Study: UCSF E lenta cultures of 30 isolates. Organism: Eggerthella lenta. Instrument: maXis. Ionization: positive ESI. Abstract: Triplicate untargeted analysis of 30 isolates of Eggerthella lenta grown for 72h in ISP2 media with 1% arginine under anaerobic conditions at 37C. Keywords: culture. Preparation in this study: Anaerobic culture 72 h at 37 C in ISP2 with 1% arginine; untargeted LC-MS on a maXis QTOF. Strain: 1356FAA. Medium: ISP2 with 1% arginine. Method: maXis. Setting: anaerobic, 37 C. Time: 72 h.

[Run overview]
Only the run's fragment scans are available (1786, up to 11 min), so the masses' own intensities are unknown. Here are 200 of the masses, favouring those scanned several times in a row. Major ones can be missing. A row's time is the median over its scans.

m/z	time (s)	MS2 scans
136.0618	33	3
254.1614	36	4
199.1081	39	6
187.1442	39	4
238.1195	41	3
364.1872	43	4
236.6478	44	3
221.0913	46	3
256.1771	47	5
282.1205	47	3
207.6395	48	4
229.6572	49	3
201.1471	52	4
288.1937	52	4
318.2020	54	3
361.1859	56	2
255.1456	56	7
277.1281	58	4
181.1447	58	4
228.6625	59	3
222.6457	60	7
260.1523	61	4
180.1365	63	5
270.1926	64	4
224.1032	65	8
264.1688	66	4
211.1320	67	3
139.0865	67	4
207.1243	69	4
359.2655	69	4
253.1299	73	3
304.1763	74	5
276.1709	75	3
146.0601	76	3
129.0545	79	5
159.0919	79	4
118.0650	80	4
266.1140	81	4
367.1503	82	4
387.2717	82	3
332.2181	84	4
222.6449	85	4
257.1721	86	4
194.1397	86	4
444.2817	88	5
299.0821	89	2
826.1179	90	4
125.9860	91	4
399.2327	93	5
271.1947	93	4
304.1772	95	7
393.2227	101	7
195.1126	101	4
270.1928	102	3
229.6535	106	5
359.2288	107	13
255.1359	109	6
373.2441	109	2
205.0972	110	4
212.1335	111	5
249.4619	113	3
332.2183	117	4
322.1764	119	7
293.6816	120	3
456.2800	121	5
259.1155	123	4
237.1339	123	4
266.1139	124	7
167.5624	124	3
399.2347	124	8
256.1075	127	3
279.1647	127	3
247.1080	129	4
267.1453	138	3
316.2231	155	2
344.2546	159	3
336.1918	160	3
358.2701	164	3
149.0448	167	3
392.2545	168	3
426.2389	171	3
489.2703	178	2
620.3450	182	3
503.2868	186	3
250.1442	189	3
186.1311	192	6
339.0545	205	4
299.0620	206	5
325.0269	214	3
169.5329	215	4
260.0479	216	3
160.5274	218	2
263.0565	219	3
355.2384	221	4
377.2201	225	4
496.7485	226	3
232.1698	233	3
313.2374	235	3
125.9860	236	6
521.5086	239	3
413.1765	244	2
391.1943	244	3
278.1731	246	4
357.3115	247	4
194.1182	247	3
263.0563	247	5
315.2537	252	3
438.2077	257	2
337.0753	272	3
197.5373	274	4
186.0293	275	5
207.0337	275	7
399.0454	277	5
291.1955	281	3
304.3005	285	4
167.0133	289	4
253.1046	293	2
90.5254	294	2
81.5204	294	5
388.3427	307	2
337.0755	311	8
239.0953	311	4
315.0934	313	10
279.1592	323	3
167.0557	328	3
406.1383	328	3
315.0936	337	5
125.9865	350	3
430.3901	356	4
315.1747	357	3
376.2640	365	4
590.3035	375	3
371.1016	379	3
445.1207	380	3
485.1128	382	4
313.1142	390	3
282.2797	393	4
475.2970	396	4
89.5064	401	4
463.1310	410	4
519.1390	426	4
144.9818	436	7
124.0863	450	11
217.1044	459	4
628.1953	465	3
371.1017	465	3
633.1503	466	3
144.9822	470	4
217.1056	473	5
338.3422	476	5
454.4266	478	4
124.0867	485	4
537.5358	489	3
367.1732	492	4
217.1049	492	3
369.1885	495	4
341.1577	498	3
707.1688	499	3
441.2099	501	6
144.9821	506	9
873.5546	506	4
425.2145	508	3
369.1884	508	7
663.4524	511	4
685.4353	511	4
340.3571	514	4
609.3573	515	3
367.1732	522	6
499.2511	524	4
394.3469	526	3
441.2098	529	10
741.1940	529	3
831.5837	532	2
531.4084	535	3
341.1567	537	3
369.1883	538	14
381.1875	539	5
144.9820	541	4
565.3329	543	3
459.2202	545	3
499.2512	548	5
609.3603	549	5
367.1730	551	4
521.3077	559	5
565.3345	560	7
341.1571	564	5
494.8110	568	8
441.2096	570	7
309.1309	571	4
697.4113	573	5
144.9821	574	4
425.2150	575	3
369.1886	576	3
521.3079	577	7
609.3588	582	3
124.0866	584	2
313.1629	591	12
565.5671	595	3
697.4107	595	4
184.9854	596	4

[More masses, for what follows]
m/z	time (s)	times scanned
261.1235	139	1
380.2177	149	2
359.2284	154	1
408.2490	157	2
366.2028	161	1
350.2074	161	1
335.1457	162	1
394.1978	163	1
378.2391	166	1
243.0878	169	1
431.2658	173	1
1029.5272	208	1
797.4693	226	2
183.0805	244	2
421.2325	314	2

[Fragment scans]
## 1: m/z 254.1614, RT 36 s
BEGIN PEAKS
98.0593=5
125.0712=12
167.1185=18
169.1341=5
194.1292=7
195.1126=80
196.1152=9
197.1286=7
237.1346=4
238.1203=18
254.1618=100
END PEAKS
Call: Tentatively Verpacamide A, NC(N)=NCCCC1NC(=O)C2CCCN2C1=O or a related isomer (C11H19N5O2, [M+H]+). Estimated probability 0.67.
Annotated peaks:
  m/z 254.1618 C11H20N5O2+ (precursor)
  m/z 237.1346 C11H17N4O2+
  m/z 197.1286 C10H17N2O2+
  m/z 195.1126 C10H15N2O2+
  m/z 194.1292 C10H16N3O+
  m/z 169.1341 C9H17N2O+
  m/z 167.1185 C9H15N2O+
  m/z 125.0712 C6H9N2O+

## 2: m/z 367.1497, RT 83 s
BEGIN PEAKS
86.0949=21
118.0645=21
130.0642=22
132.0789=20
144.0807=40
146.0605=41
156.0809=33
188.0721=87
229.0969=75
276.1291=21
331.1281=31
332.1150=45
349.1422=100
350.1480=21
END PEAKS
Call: Likely 1-beta-D-Glucopyranosyl-L-tryptophan, NC(Cc1cn(C2OC(CO)C(O)C(O)C2O)c2ccccc12)C(=O)O or a close isomer (C17H22N2O7, [M+H]+). Estimated probability 0.82.
Annotated peaks:
  m/z 349.1422 C17H21N2O6+
  m/z 332.1150 C17H18NO6+
  m/z 331.1281 C17H19N2O5+
  m/z 229.0969 C13H13N2O2+
  m/z 188.0721 C11H10NO2+
  m/z 156.0809 C11H10N+
  m/z 146.0605 C9H8NO+
  m/z 144.0807 C10H10N+
  m/z 118.0645 C8H8N+

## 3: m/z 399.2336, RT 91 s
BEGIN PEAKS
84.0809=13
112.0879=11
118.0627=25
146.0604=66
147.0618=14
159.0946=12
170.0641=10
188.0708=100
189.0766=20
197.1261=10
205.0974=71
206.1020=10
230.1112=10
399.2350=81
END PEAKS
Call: Tentatively Pyroglutamylisoleucylarginine, CCC(C)C(NC(=O)C1CCC(=O)N1)C(=O)NC(CCCN=C(N)N)C(=O)O or a related isomer (C17H30N6O5, [M+H]+). Estimated probability 0.65.
Annotated peaks:
  m/z 399.2350 C17H31N6O5+ (precursor)
  m/z 205.0974 C11H13N2O2+
  m/z 197.1261 C5H17N4O4+
  m/z 188.0708 C11H10NO2+
  m/z 146.0604 C9H8NO+
  m/z 112.0879 C5H10N3+
  m/z 84.0809 C5H10N+

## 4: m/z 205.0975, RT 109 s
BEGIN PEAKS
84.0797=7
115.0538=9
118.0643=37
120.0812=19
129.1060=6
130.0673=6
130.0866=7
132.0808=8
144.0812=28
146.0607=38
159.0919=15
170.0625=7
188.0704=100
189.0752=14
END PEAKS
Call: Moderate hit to Tryptophan, NC(Cc1c[nH]c2ccccc12)C(=O)O; C11H12N2O2 as [M+H]+. The formula is firmer than the structure. Alternative with the same formula: O=C(O)CNCc1c[nH]c2ccccc12.
Annotated peaks:
  m/z 188.0704 C11H10NO2+
  m/z 159.0919 C10H11N2+
  m/z 146.0607 C9H8NO+
  m/z 144.0812 C10H10N+
  m/z 132.0808 C9H10N+
  m/z 118.0643 C8H8N+
  m/z 115.0538 C9H7+

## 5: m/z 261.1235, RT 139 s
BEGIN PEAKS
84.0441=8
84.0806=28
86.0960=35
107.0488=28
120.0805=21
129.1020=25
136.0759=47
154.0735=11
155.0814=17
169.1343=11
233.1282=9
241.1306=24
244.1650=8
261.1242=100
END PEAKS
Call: Tentatively cyclo(tyrosyl-prolyl), O=C1NC(Cc2ccc(O)cc2)C(=O)N2CCCC12 or a related isomer (C14H16N2O3, [M+H]+). Estimated probability 0.67. Likely class: Carboxylic acids and derivatives.
Annotated peaks:
  m/z 261.1242 C14H17N2O3+ (precursor)
  m/z 233.1282 C13H17N2O2+
  m/z 155.0814 C7H11N2O2+
  m/z 154.0735 C7H10N2O2+•
  m/z 136.0759 C8H10NO+
  m/z 129.1020 C6H13N2O+
  m/z 120.0805 C8H10N+
  m/z 107.0488 C7H7O+
  m/z 86.0960 C5H12N+
  m/z 84.0806 C5H10N+
  m/z 84.0441 C4H6NO+

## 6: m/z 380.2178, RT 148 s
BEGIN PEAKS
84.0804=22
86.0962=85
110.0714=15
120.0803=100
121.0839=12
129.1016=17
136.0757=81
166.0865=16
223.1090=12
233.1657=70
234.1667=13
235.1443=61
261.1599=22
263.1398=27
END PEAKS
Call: Tentatively Leu-Phe-Thr, CC(C)CC(N)C(=O)NC(Cc1ccccc1)C(=O)NC(C(=O)O)C(C)O or a related isomer (C19H29N3O5, [M+H]+). Estimated probability 0.52.
Annotated peaks:
  m/z 263.1398 C14H19N2O3+
  m/z 261.1599 C15H21N2O2+
  m/z 235.1443 C13H19N2O2+
  m/z 233.1657 C14H21N2O+
  m/z 223.1090 C11H15N2O3+
  m/z 166.0865 C9H12NO2+
  m/z 136.0757 C8H10NO+
  m/z 129.1016 C6H13N2O+
  m/z 120.0803 C8H10N+
  m/z 110.0714 C5H8N3+
  m/z 86.0962 C5H12N+
  m/z 84.0804 C5H10N+
Structure candidates for C19H29N3O5 [M+H]+, most likely first:
  Leu-Phe-Thr, CC(C)CC(N)C(=O)NC(Cc1ccccc1)C(=O)NC(C(=O)O)C(C)O (0.10)
  not listed (0.90)

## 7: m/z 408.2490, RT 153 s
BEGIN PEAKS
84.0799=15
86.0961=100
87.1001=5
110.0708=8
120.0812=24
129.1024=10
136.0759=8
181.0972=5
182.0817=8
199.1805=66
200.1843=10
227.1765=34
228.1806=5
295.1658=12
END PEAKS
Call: Likely Leu-Leu-Tyr, CC(C)CC(N)C(=O)NC(CC(C)C)C(=O)NC(Cc1ccc(O)cc1)C(=O)O or a close isomer (C21H33N3O5, [M+H]+). Estimated probability 0.88.
Annotated peaks:
  m/z 295.1658 C15H23N2O4+
  m/z 227.1765 C12H23N2O2+
  m/z 199.1805 C11H23N2O+
  m/z 182.0817 C9H12NO3+
  m/z 181.0972 C9H13N2O2+
  m/z 136.0759 C8H10NO+
  m/z 129.1024 C6H13N2O+
  m/z 120.0812 C8H10N+
  m/z 110.0708 C5H8N3+
  m/z 86.0961 C5H12N+
  m/z 84.0799 C5H10N+
Structure candidates for C21H33N3O5 [M+H]+, most likely first:
  Leu-Leu-Tyr, CC(C)CC(N)C(=O)NC(CC(C)C)C(=O)NC(Cc1ccc(O)cc1)C(=O)O (0.07)
  Leu-Ile-Tyr, CCC(C)C(NC(=O)C(N)CC(C)C)C(=O)NC(Cc1ccc(O)cc1)C(=O)O (0.05)
  Ile-Leu-Tyr, CCC(C)C(N)C(=O)NC(CC(C)C)C(=O)NC(Cc1ccc(O)cc1)C(=O)O (0.03)
  not listed (0.85)

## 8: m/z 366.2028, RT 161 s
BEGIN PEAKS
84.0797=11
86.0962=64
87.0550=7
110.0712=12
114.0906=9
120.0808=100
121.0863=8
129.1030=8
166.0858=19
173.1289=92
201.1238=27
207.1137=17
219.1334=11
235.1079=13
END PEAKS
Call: Tentatively Leu-Ser-Phe, CC(C)CC(N)C(=O)NC(CO)C(=O)NC(Cc1ccccc1)C(=O)O or a related isomer (C18H27N3O5, [M+H]+). Estimated probability 0.52.
Annotated peaks:
  m/z 235.1079 C12H15N2O3+
  m/z 219.1334 C9H19N2O4+
  m/z 207.1137 C11H15N2O2+
  m/z 201.1238 C9H17N2O3+
  m/z 173.1289 C8H17N2O2+
  m/z 166.0858 C9H12NO2+
  m/z 129.1030 C6H13N2O+
  m/z 120.0808 C8H10N+
  m/z 114.0906 C6H12NO+
  m/z 110.0712 C5H8N3+
  m/z 87.0550 C3H7N2O+
  m/z 86.0962 C5H12N+

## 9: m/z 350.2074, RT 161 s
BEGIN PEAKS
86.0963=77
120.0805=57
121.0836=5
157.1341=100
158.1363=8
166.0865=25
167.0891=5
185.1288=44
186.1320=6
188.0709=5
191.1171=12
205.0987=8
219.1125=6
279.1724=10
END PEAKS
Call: Tentatively Ala-Leu-Phe, CC(C)CC(NC(=O)C(C)N)C(=O)NC(Cc1ccccc1)C(=O)O or a related isomer (C18H27N3O4, [M+H]+). Estimated probability 0.53.
Annotated peaks:
  m/z 279.1724 C15H23N2O3+
  m/z 219.1125 C12H15N2O2+
  m/z 205.0987 C11H13N2O2+
  m/z 191.1171 C11H15N2O+
  m/z 188.0709 C11H10NO2+
  m/z 185.1288 C9H17N2O2+
  m/z 166.0865 C9H12NO2+
  m/z 157.1341 C8H17N2O+
  m/z 120.0805 C8H10N+
  m/z 86.0963 C5H12N+
Structure candidates for C18H27N3O4 [M+H]+, most likely first:
  Ala-Leu-Phe, CC(C)CC(NC(=O)C(C)N)C(=O)NC(Cc1ccccc1)C(=O)O (0.40)
  Ala-Ile-Phe, CCC(C)C(NC(=O)C(C)N)C(=O)NC(Cc1ccccc1)C(=O)O (0.04)
  Ala-Phe-Leu, CC(C)CC(NC(=O)C(Cc1ccccc1)NC(=O)C(C)N)C(=O)O (0.03)
  not listed (0.53)

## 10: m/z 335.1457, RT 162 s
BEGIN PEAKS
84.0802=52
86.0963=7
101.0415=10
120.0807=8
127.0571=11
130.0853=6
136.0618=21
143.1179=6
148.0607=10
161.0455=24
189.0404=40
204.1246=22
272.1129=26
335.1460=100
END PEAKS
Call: [M+H]+ of C14H26N2O3S2; best candidate, uncertain: Lipoyllysine, NC(CCCCNC(=O)CCCCC1CCSS1)C(=O)O. Estimated probability 0.57.
Annotated peaks:
  m/z 335.1460 C14H27N2O3S2+ (precursor)
  m/z 272.1129 C13H22NOS2+
  m/z 189.0404 C8H13OS2+
  m/z 161.0455 C7H13S2+
  m/z 143.1179 C7H15N2O+
  m/z 127.0571 C7H11S+
  m/z 120.0807 C8H10N+
  m/z 101.0415 C5H9S+
  m/z 86.0963 C5H12N+
  m/z 84.0802 C5H10N+
Structure candidates for C14H26N2O3S2 [M+H]+, most likely first:
  Lipoyllysine, NC(CCCCNC(=O)CCCCC1CCSS1)C(=O)O (0.57)
  not listed (0.43)

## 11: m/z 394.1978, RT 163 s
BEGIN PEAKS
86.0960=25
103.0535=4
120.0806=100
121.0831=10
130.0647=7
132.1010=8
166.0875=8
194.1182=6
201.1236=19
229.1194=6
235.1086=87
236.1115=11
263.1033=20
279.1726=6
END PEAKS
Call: Tentatively Leu-Phe-Asp, CC(C)CC(N)C(=O)NC(Cc1ccccc1)C(=O)NC(CC(=O)O)C(=O)O or a related isomer (C19H27N3O6, [M+H]+). Estimated probability 0.51.
Annotated peaks:
  m/z 279.1726 C15H23N2O3+
  m/z 263.1033 C13H15N2O4+
  m/z 235.1086 C12H15N2O3+
  m/z 229.1194 C10H17N2O4+
  m/z 201.1236 C9H17N2O3+
  m/z 194.1182 C11H16NO2+
  m/z 166.0875 C9H12NO2+
  m/z 130.0647 C9H8N+
  m/z 120.0806 C8H10N+
  m/z 103.0535 C8H7+
  m/z 86.0960 C5H12N+

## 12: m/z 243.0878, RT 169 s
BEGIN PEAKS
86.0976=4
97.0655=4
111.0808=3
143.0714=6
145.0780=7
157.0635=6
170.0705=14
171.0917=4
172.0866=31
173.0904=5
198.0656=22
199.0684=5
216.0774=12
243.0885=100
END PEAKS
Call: [M+H]+ of C12H10N4O2; best candidate, uncertain: lumichrome, Cc1cc2nc3[nH]c(=O)[nH]c(=O)c3nc2cc1C. A better scan would help confirm this. Estimated probability 0.57.
Annotated peaks:
  m/z 243.0885 C12H11N4O2+ (precursor)
  m/z 216.0774 C11H10N3O2+
  m/z 198.0656 C11H8N3O+
  m/z 172.0866 C10H10N3+
  m/z 171.0917 C11H11N2+
  m/z 157.0635 C9H7N3+•
Structure candidates for C12H10N4O2 [M+H]+, most likely first:
  lumichrome, Cc1cc2nc3[nH]c(=O)[nH]c(=O)c3nc2cc1C (0.57)
  not listed (0.43)

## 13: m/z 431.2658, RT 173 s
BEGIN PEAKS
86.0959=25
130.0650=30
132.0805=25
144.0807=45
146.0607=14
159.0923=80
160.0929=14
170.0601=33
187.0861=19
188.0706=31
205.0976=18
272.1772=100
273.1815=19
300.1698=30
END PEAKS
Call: Tentatively CCC(C)C(NC(=O)C(N)Cc1c[nH]c2ccccc12)C(=O)NC(CC(C)C)C(=O)O or a related isomer (C23H34N4O4, [M+H]+). Estimated probability 0.52.
Annotated peaks:
  m/z 300.1698 C17H22N3O2+
  m/z 272.1772 C16H22N3O+
  m/z 205.0976 C11H13N2O2+
  m/z 188.0706 C11H10NO2+
  m/z 187.0861 C11H11N2O+
  m/z 170.0601 C11H8NO+
  m/z 159.0923 C10H11N2+
  m/z 146.0607 C9H8NO+
  m/z 144.0807 C10H10N+
  m/z 132.0805 C9H10N+
  m/z 130.0650 C9H8N+
  m/z 86.0959 C5H12N+
Structure candidates for C23H34N4O4 [M+H]+, most likely first:
  CCC(C)C(NC(=O)C(N)Cc1c[nH]c2ccccc12)C(=O)NC(CC(C)C)C(=O)O (0.12)
  CCC(C)C(NC(=O)C(CC(C)C)NC(=O)C(N)Cc1c[nH]c2ccccc12)C(=O)O (0.11)
  CCC(C)C(NC(=O)C(NC(=O)C(N)Cc1c[nH]c2ccccc12)C(C)CC)C(=O)O (0.09)
  CC(C)CC(NC(=O)C(CC(C)C)NC(=O)C(N)Cc1c[nH]c2ccccc12)C(=O)O (0.09)
  not listed (0.59)

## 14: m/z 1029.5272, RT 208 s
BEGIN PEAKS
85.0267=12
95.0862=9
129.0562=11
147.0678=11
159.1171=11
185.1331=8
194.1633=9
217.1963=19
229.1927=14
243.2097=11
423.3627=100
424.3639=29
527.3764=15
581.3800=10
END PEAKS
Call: Likely 3-(4'O-Malonyl)Rha(1-2)Gal(1-2)GluA-Soyasaponenol B( NMR), CC1OC(OC2C(OC3C(OC4CCC5(C)C(CCC6(C)C5CC=C5C7CC(C)(C)CC(O)C7(C)CCC56C)C4(C)CO)OC(C(=O)O)C(O)C3O)OC(CO)C(O)C2O)C(O)C(O)C1OC(=O)CC(=O)O or a close isomer (C51H80O21, [M+H]+). Estimated probability 0.75.
Annotated peaks:
  m/z 423.3627 C30H47O+
  m/z 243.2097 C18H27+
  m/z 217.1963 C16H25+
  m/z 185.1331 C14H17+
  m/z 159.1171 C12H15+
  m/z 95.0862 C7H11+

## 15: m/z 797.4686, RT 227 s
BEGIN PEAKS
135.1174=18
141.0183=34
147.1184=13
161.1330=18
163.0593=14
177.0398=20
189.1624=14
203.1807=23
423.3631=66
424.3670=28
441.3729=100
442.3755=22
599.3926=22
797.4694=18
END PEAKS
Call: Tentatively Soyasaponin III, CC1(C)CC(O)C2(C)CCC3(C)C(=CCC4C5(C)CCC(OC6OC(C(=O)O)C(O)C(O)C6OC6OC(CO)C(O)C(O)C6O)C(C)(CO)C5CCC43C)C2C1 or a related isomer (C42H68O14, [M+H]+). Estimated probability 0.67.
Annotated peaks:
  m/z 797.4694 C42H69O14+ (precursor)
  m/z 599.3926 C36H55O7+
  m/z 441.3729 C30H49O2+
  m/z 423.3631 C30H47O+
  m/z 203.1807 C15H23+
  m/z 177.0398 C6H9O6+
  m/z 161.1330 C12H17+
  m/z 141.0183 C6H5O4+
  m/z 135.1174 C10H15+

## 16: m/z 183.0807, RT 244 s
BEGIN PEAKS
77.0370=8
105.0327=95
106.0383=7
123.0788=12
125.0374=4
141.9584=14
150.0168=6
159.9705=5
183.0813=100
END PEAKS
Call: Likely Benzophenone, O=C(c1ccccc1)c1ccccc1 (C13H10O, [M+H]+). Estimated probability 0.87. Likely class: Benzene and substituted derivatives. A better scan would help confirm this.
Annotated peaks:
  m/z 183.0813 C13H11O+ (precursor)
  m/z 105.0327 C7H5O+ benzoyl
Structure candidates for C13H10O [M+H]+, most likely first:
  Benzophenone, O=C(c1ccccc1)c1ccccc1 (0.87)
  not listed (0.13)

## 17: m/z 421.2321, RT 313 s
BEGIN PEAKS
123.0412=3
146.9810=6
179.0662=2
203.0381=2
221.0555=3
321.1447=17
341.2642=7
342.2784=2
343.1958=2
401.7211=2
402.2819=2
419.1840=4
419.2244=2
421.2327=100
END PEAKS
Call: [M+Na]+ of C18H39O7P; best candidate, uncertain: Tri(butoxyethyl)phosphate, CCCCOCCOP(=O)(OCCOCCCC)OCCOCCCC. Estimated probability 0.61. Likely class: Organic phosphoric acids and derivatives.
Annotated peaks:
  m/z 421.2327 C18H39NaO7P+ (precursor)
  m/z 321.1447 C12H27NaO6P+
  m/z 221.0555 C6H15NaO5P+
Structure candidates for C18H39O7P [M+Na]+, most likely first:
  Tri(butoxyethyl)phosphate, CCCCOCCOP(=O)(OCCOCCCC)OCCOCCCC (0.66)
  not listed (0.34)

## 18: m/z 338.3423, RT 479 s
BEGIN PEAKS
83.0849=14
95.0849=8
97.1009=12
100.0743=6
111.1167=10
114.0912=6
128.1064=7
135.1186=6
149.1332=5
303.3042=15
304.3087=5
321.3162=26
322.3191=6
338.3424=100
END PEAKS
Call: C22H43NO, seen as [M+H]+: FA 22:1 amide.
Annotated peaks:
  m/z 338.3424 C22H44NO+ (precursor)
  m/z 321.3162 C22H41O+
  m/z 303.3042 C22H39+
  m/z 149.1332 C11H17+
  m/z 128.1064 C7H14NO+
  m/z 114.0912 C6H12NO+
  m/z 111.1167 C8H15+
  m/z 97.1009 C7H13+
  m/z 95.0849 C7H11+
  m/z 83.0849 C6H11+

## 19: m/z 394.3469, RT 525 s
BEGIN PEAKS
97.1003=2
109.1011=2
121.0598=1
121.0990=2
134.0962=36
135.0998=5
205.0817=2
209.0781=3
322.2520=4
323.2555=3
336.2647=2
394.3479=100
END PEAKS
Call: Likely DODPA, CC(C)(C)CC(C)(C)c1ccc(Nc2ccc(C(C)(C)CC(C)(C)C)cc2)cc1 (C28H43N, [M+H]+). Estimated probability 0.79.
Annotated peaks:
  m/z 394.3479 C28H44N+ (precursor)
  m/z 322.2520 C23H32N+ from *C(C)(C)c1ccc(Nc2ccc(C(C)(C)CC(C)(C)C)cc2)cc1
  m/z 134.0962 C9H12N+
  m/z 109.1011 C8H13+
Structure candidates for C28H43N [M+H]+, most likely first:
  DODPA, CC(C)(C)CC(C)(C)c1ccc(Nc2ccc(C(C)(C)CC(C)(C)C)cc2)cc1 (0.79)
  not listed (0.21)

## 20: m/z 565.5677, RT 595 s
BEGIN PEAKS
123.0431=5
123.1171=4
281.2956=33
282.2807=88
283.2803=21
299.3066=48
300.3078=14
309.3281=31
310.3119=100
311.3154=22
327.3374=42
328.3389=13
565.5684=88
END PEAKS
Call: Likely N-[2-(hexadecanoylamino)ethyl]octadecanamide, CCCCCCCCCCCCCCCCCC(=O)NCCNC(=O)CCCCCCCCCCCCCCC or a close isomer (C36H72N2O2, [M+H]+). Estimated probability 0.72.
Annotated peaks:
  m/z 565.5684 C36H73N2O2+ (precursor)
  m/z 327.3374 C20H43N2O+
  m/z 310.3119 C20H40NO+
  m/z 309.3281 C20H41N2+
  m/z 299.3066 C18H39N2O+
  m/z 282.2807 C18H36NO+
  m/z 281.2956 C18H37N2+
  m/z 123.1171 C9H15+

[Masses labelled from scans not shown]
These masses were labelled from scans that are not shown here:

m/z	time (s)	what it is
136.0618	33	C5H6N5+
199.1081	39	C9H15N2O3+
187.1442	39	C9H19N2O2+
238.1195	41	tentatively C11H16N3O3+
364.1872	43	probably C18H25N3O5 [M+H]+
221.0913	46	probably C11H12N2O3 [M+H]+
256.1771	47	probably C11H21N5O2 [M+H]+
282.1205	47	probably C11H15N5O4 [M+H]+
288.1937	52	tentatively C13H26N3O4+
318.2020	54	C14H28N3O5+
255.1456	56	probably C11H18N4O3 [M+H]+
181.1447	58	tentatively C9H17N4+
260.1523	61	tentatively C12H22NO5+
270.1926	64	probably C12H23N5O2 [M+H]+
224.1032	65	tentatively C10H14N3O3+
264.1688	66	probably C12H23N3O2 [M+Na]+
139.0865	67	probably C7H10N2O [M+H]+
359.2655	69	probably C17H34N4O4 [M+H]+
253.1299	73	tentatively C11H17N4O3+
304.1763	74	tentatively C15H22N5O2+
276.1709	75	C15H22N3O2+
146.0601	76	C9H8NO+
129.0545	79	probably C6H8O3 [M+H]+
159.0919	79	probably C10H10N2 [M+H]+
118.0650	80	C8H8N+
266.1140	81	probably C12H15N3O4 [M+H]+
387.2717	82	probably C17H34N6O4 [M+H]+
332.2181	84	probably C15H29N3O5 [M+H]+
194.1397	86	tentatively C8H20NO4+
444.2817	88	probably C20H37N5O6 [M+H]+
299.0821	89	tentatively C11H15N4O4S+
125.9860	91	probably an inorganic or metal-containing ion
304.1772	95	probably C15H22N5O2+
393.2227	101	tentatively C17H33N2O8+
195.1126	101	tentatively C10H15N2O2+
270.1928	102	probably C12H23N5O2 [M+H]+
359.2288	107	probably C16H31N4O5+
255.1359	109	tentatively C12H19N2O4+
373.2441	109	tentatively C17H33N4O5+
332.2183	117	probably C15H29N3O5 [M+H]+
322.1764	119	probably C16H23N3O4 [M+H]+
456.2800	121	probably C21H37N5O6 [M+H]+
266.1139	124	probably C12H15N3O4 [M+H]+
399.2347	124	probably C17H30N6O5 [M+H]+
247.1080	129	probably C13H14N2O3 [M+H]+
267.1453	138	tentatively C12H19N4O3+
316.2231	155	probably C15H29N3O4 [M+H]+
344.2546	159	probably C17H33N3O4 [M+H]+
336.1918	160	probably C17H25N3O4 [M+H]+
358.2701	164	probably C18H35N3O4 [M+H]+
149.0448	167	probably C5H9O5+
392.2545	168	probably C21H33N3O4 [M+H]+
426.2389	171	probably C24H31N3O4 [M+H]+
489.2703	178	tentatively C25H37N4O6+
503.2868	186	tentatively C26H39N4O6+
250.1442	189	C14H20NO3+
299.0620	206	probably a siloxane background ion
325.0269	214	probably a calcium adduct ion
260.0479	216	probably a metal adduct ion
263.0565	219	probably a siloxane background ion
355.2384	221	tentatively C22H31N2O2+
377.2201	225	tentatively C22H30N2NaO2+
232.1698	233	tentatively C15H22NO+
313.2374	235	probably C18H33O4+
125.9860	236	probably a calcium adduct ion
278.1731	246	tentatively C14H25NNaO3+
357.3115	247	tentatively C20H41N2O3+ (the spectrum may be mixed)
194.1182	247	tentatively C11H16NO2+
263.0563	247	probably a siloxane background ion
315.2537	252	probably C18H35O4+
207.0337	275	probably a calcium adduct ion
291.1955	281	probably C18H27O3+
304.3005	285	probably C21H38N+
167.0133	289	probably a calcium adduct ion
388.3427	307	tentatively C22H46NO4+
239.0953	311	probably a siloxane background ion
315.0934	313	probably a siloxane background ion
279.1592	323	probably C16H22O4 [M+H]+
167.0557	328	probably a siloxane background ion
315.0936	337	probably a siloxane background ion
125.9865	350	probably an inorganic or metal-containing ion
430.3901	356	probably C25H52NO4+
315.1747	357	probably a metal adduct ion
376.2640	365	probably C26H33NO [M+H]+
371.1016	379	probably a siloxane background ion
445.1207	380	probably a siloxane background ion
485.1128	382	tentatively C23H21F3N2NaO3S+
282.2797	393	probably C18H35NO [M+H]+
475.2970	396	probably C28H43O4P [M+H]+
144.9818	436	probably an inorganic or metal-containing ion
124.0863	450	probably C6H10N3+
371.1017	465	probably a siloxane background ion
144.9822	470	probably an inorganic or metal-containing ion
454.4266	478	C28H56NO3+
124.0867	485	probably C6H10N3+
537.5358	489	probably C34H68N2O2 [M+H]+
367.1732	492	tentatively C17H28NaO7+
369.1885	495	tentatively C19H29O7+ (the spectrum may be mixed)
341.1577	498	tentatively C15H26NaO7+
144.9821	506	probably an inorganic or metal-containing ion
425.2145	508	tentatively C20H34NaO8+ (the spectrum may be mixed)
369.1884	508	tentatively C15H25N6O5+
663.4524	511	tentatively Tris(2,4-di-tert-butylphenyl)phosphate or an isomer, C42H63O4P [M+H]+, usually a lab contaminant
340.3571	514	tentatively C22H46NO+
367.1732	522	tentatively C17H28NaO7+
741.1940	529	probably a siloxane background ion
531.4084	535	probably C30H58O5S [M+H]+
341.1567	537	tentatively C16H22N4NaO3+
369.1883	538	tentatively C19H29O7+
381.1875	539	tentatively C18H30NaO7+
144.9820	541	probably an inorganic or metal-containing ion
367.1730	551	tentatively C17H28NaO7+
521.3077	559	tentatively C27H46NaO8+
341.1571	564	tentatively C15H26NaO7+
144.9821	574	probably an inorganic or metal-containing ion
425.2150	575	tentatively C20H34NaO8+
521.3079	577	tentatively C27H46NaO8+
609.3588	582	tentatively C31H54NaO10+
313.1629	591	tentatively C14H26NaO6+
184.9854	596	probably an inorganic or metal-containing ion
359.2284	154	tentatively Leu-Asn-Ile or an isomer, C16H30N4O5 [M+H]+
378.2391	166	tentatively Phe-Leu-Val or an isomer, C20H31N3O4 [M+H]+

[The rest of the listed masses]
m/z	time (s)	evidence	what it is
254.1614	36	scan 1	tentatively Verpacamide A or an isomer, C11H19N5O2 [M+H]+
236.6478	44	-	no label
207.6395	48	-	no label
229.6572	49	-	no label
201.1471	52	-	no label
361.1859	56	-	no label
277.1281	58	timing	probably [M+Na]+ of the molecule that gives 255.1456 (C11H18N4O3)
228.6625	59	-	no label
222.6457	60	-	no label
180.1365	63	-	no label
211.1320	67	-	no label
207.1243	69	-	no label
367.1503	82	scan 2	likely 1-beta-D-Glucopyranosyl-L-tryptophan or an isomer, C17H22N2O7 [M+H]+
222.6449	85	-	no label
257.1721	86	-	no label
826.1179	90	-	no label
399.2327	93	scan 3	tentatively Pyroglutamylisoleucylarginine or an isomer, C17H30N6O5 [M+H]+
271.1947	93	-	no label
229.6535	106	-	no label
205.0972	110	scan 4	tentatively Tryptophan or an isomer, C11H12N2O2 [M+H]+
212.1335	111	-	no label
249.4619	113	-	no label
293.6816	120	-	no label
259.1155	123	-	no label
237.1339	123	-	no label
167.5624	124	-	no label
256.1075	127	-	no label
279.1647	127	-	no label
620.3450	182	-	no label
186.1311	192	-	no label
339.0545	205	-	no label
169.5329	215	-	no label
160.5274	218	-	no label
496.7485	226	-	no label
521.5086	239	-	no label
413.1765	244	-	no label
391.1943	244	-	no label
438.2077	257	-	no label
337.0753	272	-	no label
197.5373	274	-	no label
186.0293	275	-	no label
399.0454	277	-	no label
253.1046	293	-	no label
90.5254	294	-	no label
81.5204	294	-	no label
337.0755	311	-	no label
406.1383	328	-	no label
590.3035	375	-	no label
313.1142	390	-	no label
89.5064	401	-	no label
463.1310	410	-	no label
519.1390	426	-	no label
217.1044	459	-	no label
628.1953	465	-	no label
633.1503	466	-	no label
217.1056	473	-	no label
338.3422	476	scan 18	putatively FA 22:1 amide, C22H43NO [M+H]+, usually a lab contaminant
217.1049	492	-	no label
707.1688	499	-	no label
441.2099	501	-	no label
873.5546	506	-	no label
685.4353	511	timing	probably [M+Na]+ of the molecule that gives 663.4524 (tentatively Tris(2,4-di-tert-butylphenyl)phosphate or an isomer), usually a lab contaminant
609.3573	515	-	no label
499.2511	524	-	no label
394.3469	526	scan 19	likely DODPA, C28H43N [M+H]+, usually a lab contaminant
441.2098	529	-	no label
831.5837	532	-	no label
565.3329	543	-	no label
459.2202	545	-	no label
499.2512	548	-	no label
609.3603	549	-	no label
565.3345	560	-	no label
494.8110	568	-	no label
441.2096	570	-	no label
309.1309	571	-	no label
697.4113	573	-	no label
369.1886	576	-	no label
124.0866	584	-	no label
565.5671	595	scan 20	likely N-[2-(hexadecanoylamino)ethyl]octadecanamide or an isomer, C36H72N2O2 [M+H]+, usually a lab contaminant
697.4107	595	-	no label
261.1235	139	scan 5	tentatively cyclo(tyrosyl-prolyl) or an isomer, C14H16N2O3 [M+H]+
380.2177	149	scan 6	tentatively Leu-Phe-Thr or an isomer, C19H29N3O5 [M+H]+
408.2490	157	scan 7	likely Leu-Leu-Tyr or an isomer, C21H33N3O5 [M+H]+
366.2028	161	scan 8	tentatively Leu-Ser-Phe or an isomer, C18H27N3O5 [M+H]+
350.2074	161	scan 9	tentatively Ala-Leu-Phe or an isomer, C18H27N3O4 [M+H]+
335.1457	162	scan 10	tentatively Lipoyllysine, C14H26N2O3S2 [M+H]+
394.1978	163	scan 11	tentatively Leu-Phe-Asp or an isomer, C19H27N3O6 [M+H]+
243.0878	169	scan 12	tentatively lumichrome, C12H10N4O2 [M+H]+
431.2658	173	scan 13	tentatively CCC(C)C(NC(=O)C(N)Cc1c[nH]c2ccccc12)C(=O)NC(CC(C)C)C(=O)O or an isomer, C23H34N4O4 [M+H]+
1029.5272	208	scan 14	likely 3-(4'O-Malonyl)Rha(1-2)Gal(1-2)GluA-Soyasaponenol B( NMR) or an isomer, C51H80O21 [M+H]+
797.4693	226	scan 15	tentatively Soyasaponin III or an isomer, C42H68O14 [M+H]+
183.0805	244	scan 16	likely Benzophenone, C13H10O [M+H]+, usually a lab contaminant
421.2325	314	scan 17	tentatively Tri(butoxyethyl)phosphate, C18H39O7P [M+Na]+, usually a lab contaminant

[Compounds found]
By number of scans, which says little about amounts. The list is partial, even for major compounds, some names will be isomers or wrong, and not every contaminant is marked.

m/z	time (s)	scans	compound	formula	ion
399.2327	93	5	tentatively Pyroglutamylisoleucylarginine or an isomer	C17H30N6O5	[M+H]+
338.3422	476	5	putatively FA 22:1 amide, usually a lab contaminant	C22H43NO	[M+H]+
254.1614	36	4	tentatively Verpacamide A or an isomer	C11H19N5O2	[M+H]+
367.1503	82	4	likely 1-beta-D-Glucopyranosyl-L-tryptophan or an isomer	C17H22N2O7	[M+H]+
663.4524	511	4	tentatively Tris(2,4-di-tert-butylphenyl)phosphate or an isomer, usually a lab contaminant	C42H63O4P	[M+H]+
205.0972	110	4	tentatively Tryptophan or an isomer	C11H12N2O2	[M+H]+
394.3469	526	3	likely DODPA, usually a lab contaminant	C28H43N	[M+H]+
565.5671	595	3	likely N-[2-(hexadecanoylamino)ethyl]octadecanamide or an isomer, usually a lab contaminant	C36H72N2O2	[M+H]+
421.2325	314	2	tentatively Tri(butoxyethyl)phosphate, usually a lab contaminant	C18H39O7P	[M+Na]+
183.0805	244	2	likely Benzophenone, usually a lab contaminant	C13H10O	[M+H]+
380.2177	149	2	tentatively Leu-Phe-Thr or an isomer	C19H29N3O5	[M+H]+
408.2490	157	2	likely Leu-Leu-Tyr or an isomer	C21H33N3O5	[M+H]+
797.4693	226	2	tentatively Soyasaponin III or an isomer	C42H68O14	[M+H]+
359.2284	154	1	tentatively Leu-Asn-Ile or an isomer	C16H30N4O5	[M+H]+
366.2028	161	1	tentatively Leu-Ser-Phe or an isomer	C18H27N3O5	[M+H]+
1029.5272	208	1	likely 3-(4'O-Malonyl)Rha(1-2)Gal(1-2)GluA-Soyasaponenol B( NMR) or an isomer	C51H80O21	[M+H]+
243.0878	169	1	tentatively lumichrome	C12H10N4O2	[M+H]+
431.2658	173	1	tentatively CCC(C)C(NC(=O)C(N)Cc1c[nH]c2ccccc12)C(=O)NC(CC(C)C)C(=O)O or an isomer	C23H34N4O4	[M+H]+
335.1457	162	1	tentatively Lipoyllysine	C14H26N2O3S2	[M+H]+
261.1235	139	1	tentatively cyclo(tyrosyl-prolyl) or an isomer	C14H16N2O3	[M+H]+
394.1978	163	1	tentatively Leu-Phe-Asp or an isomer	C19H27N3O6	[M+H]+
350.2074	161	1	tentatively Ala-Leu-Phe or an isomer	C18H27N3O4	[M+H]+
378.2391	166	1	tentatively Phe-Leu-Val or an isomer	C20H31N3O4	[M+H]+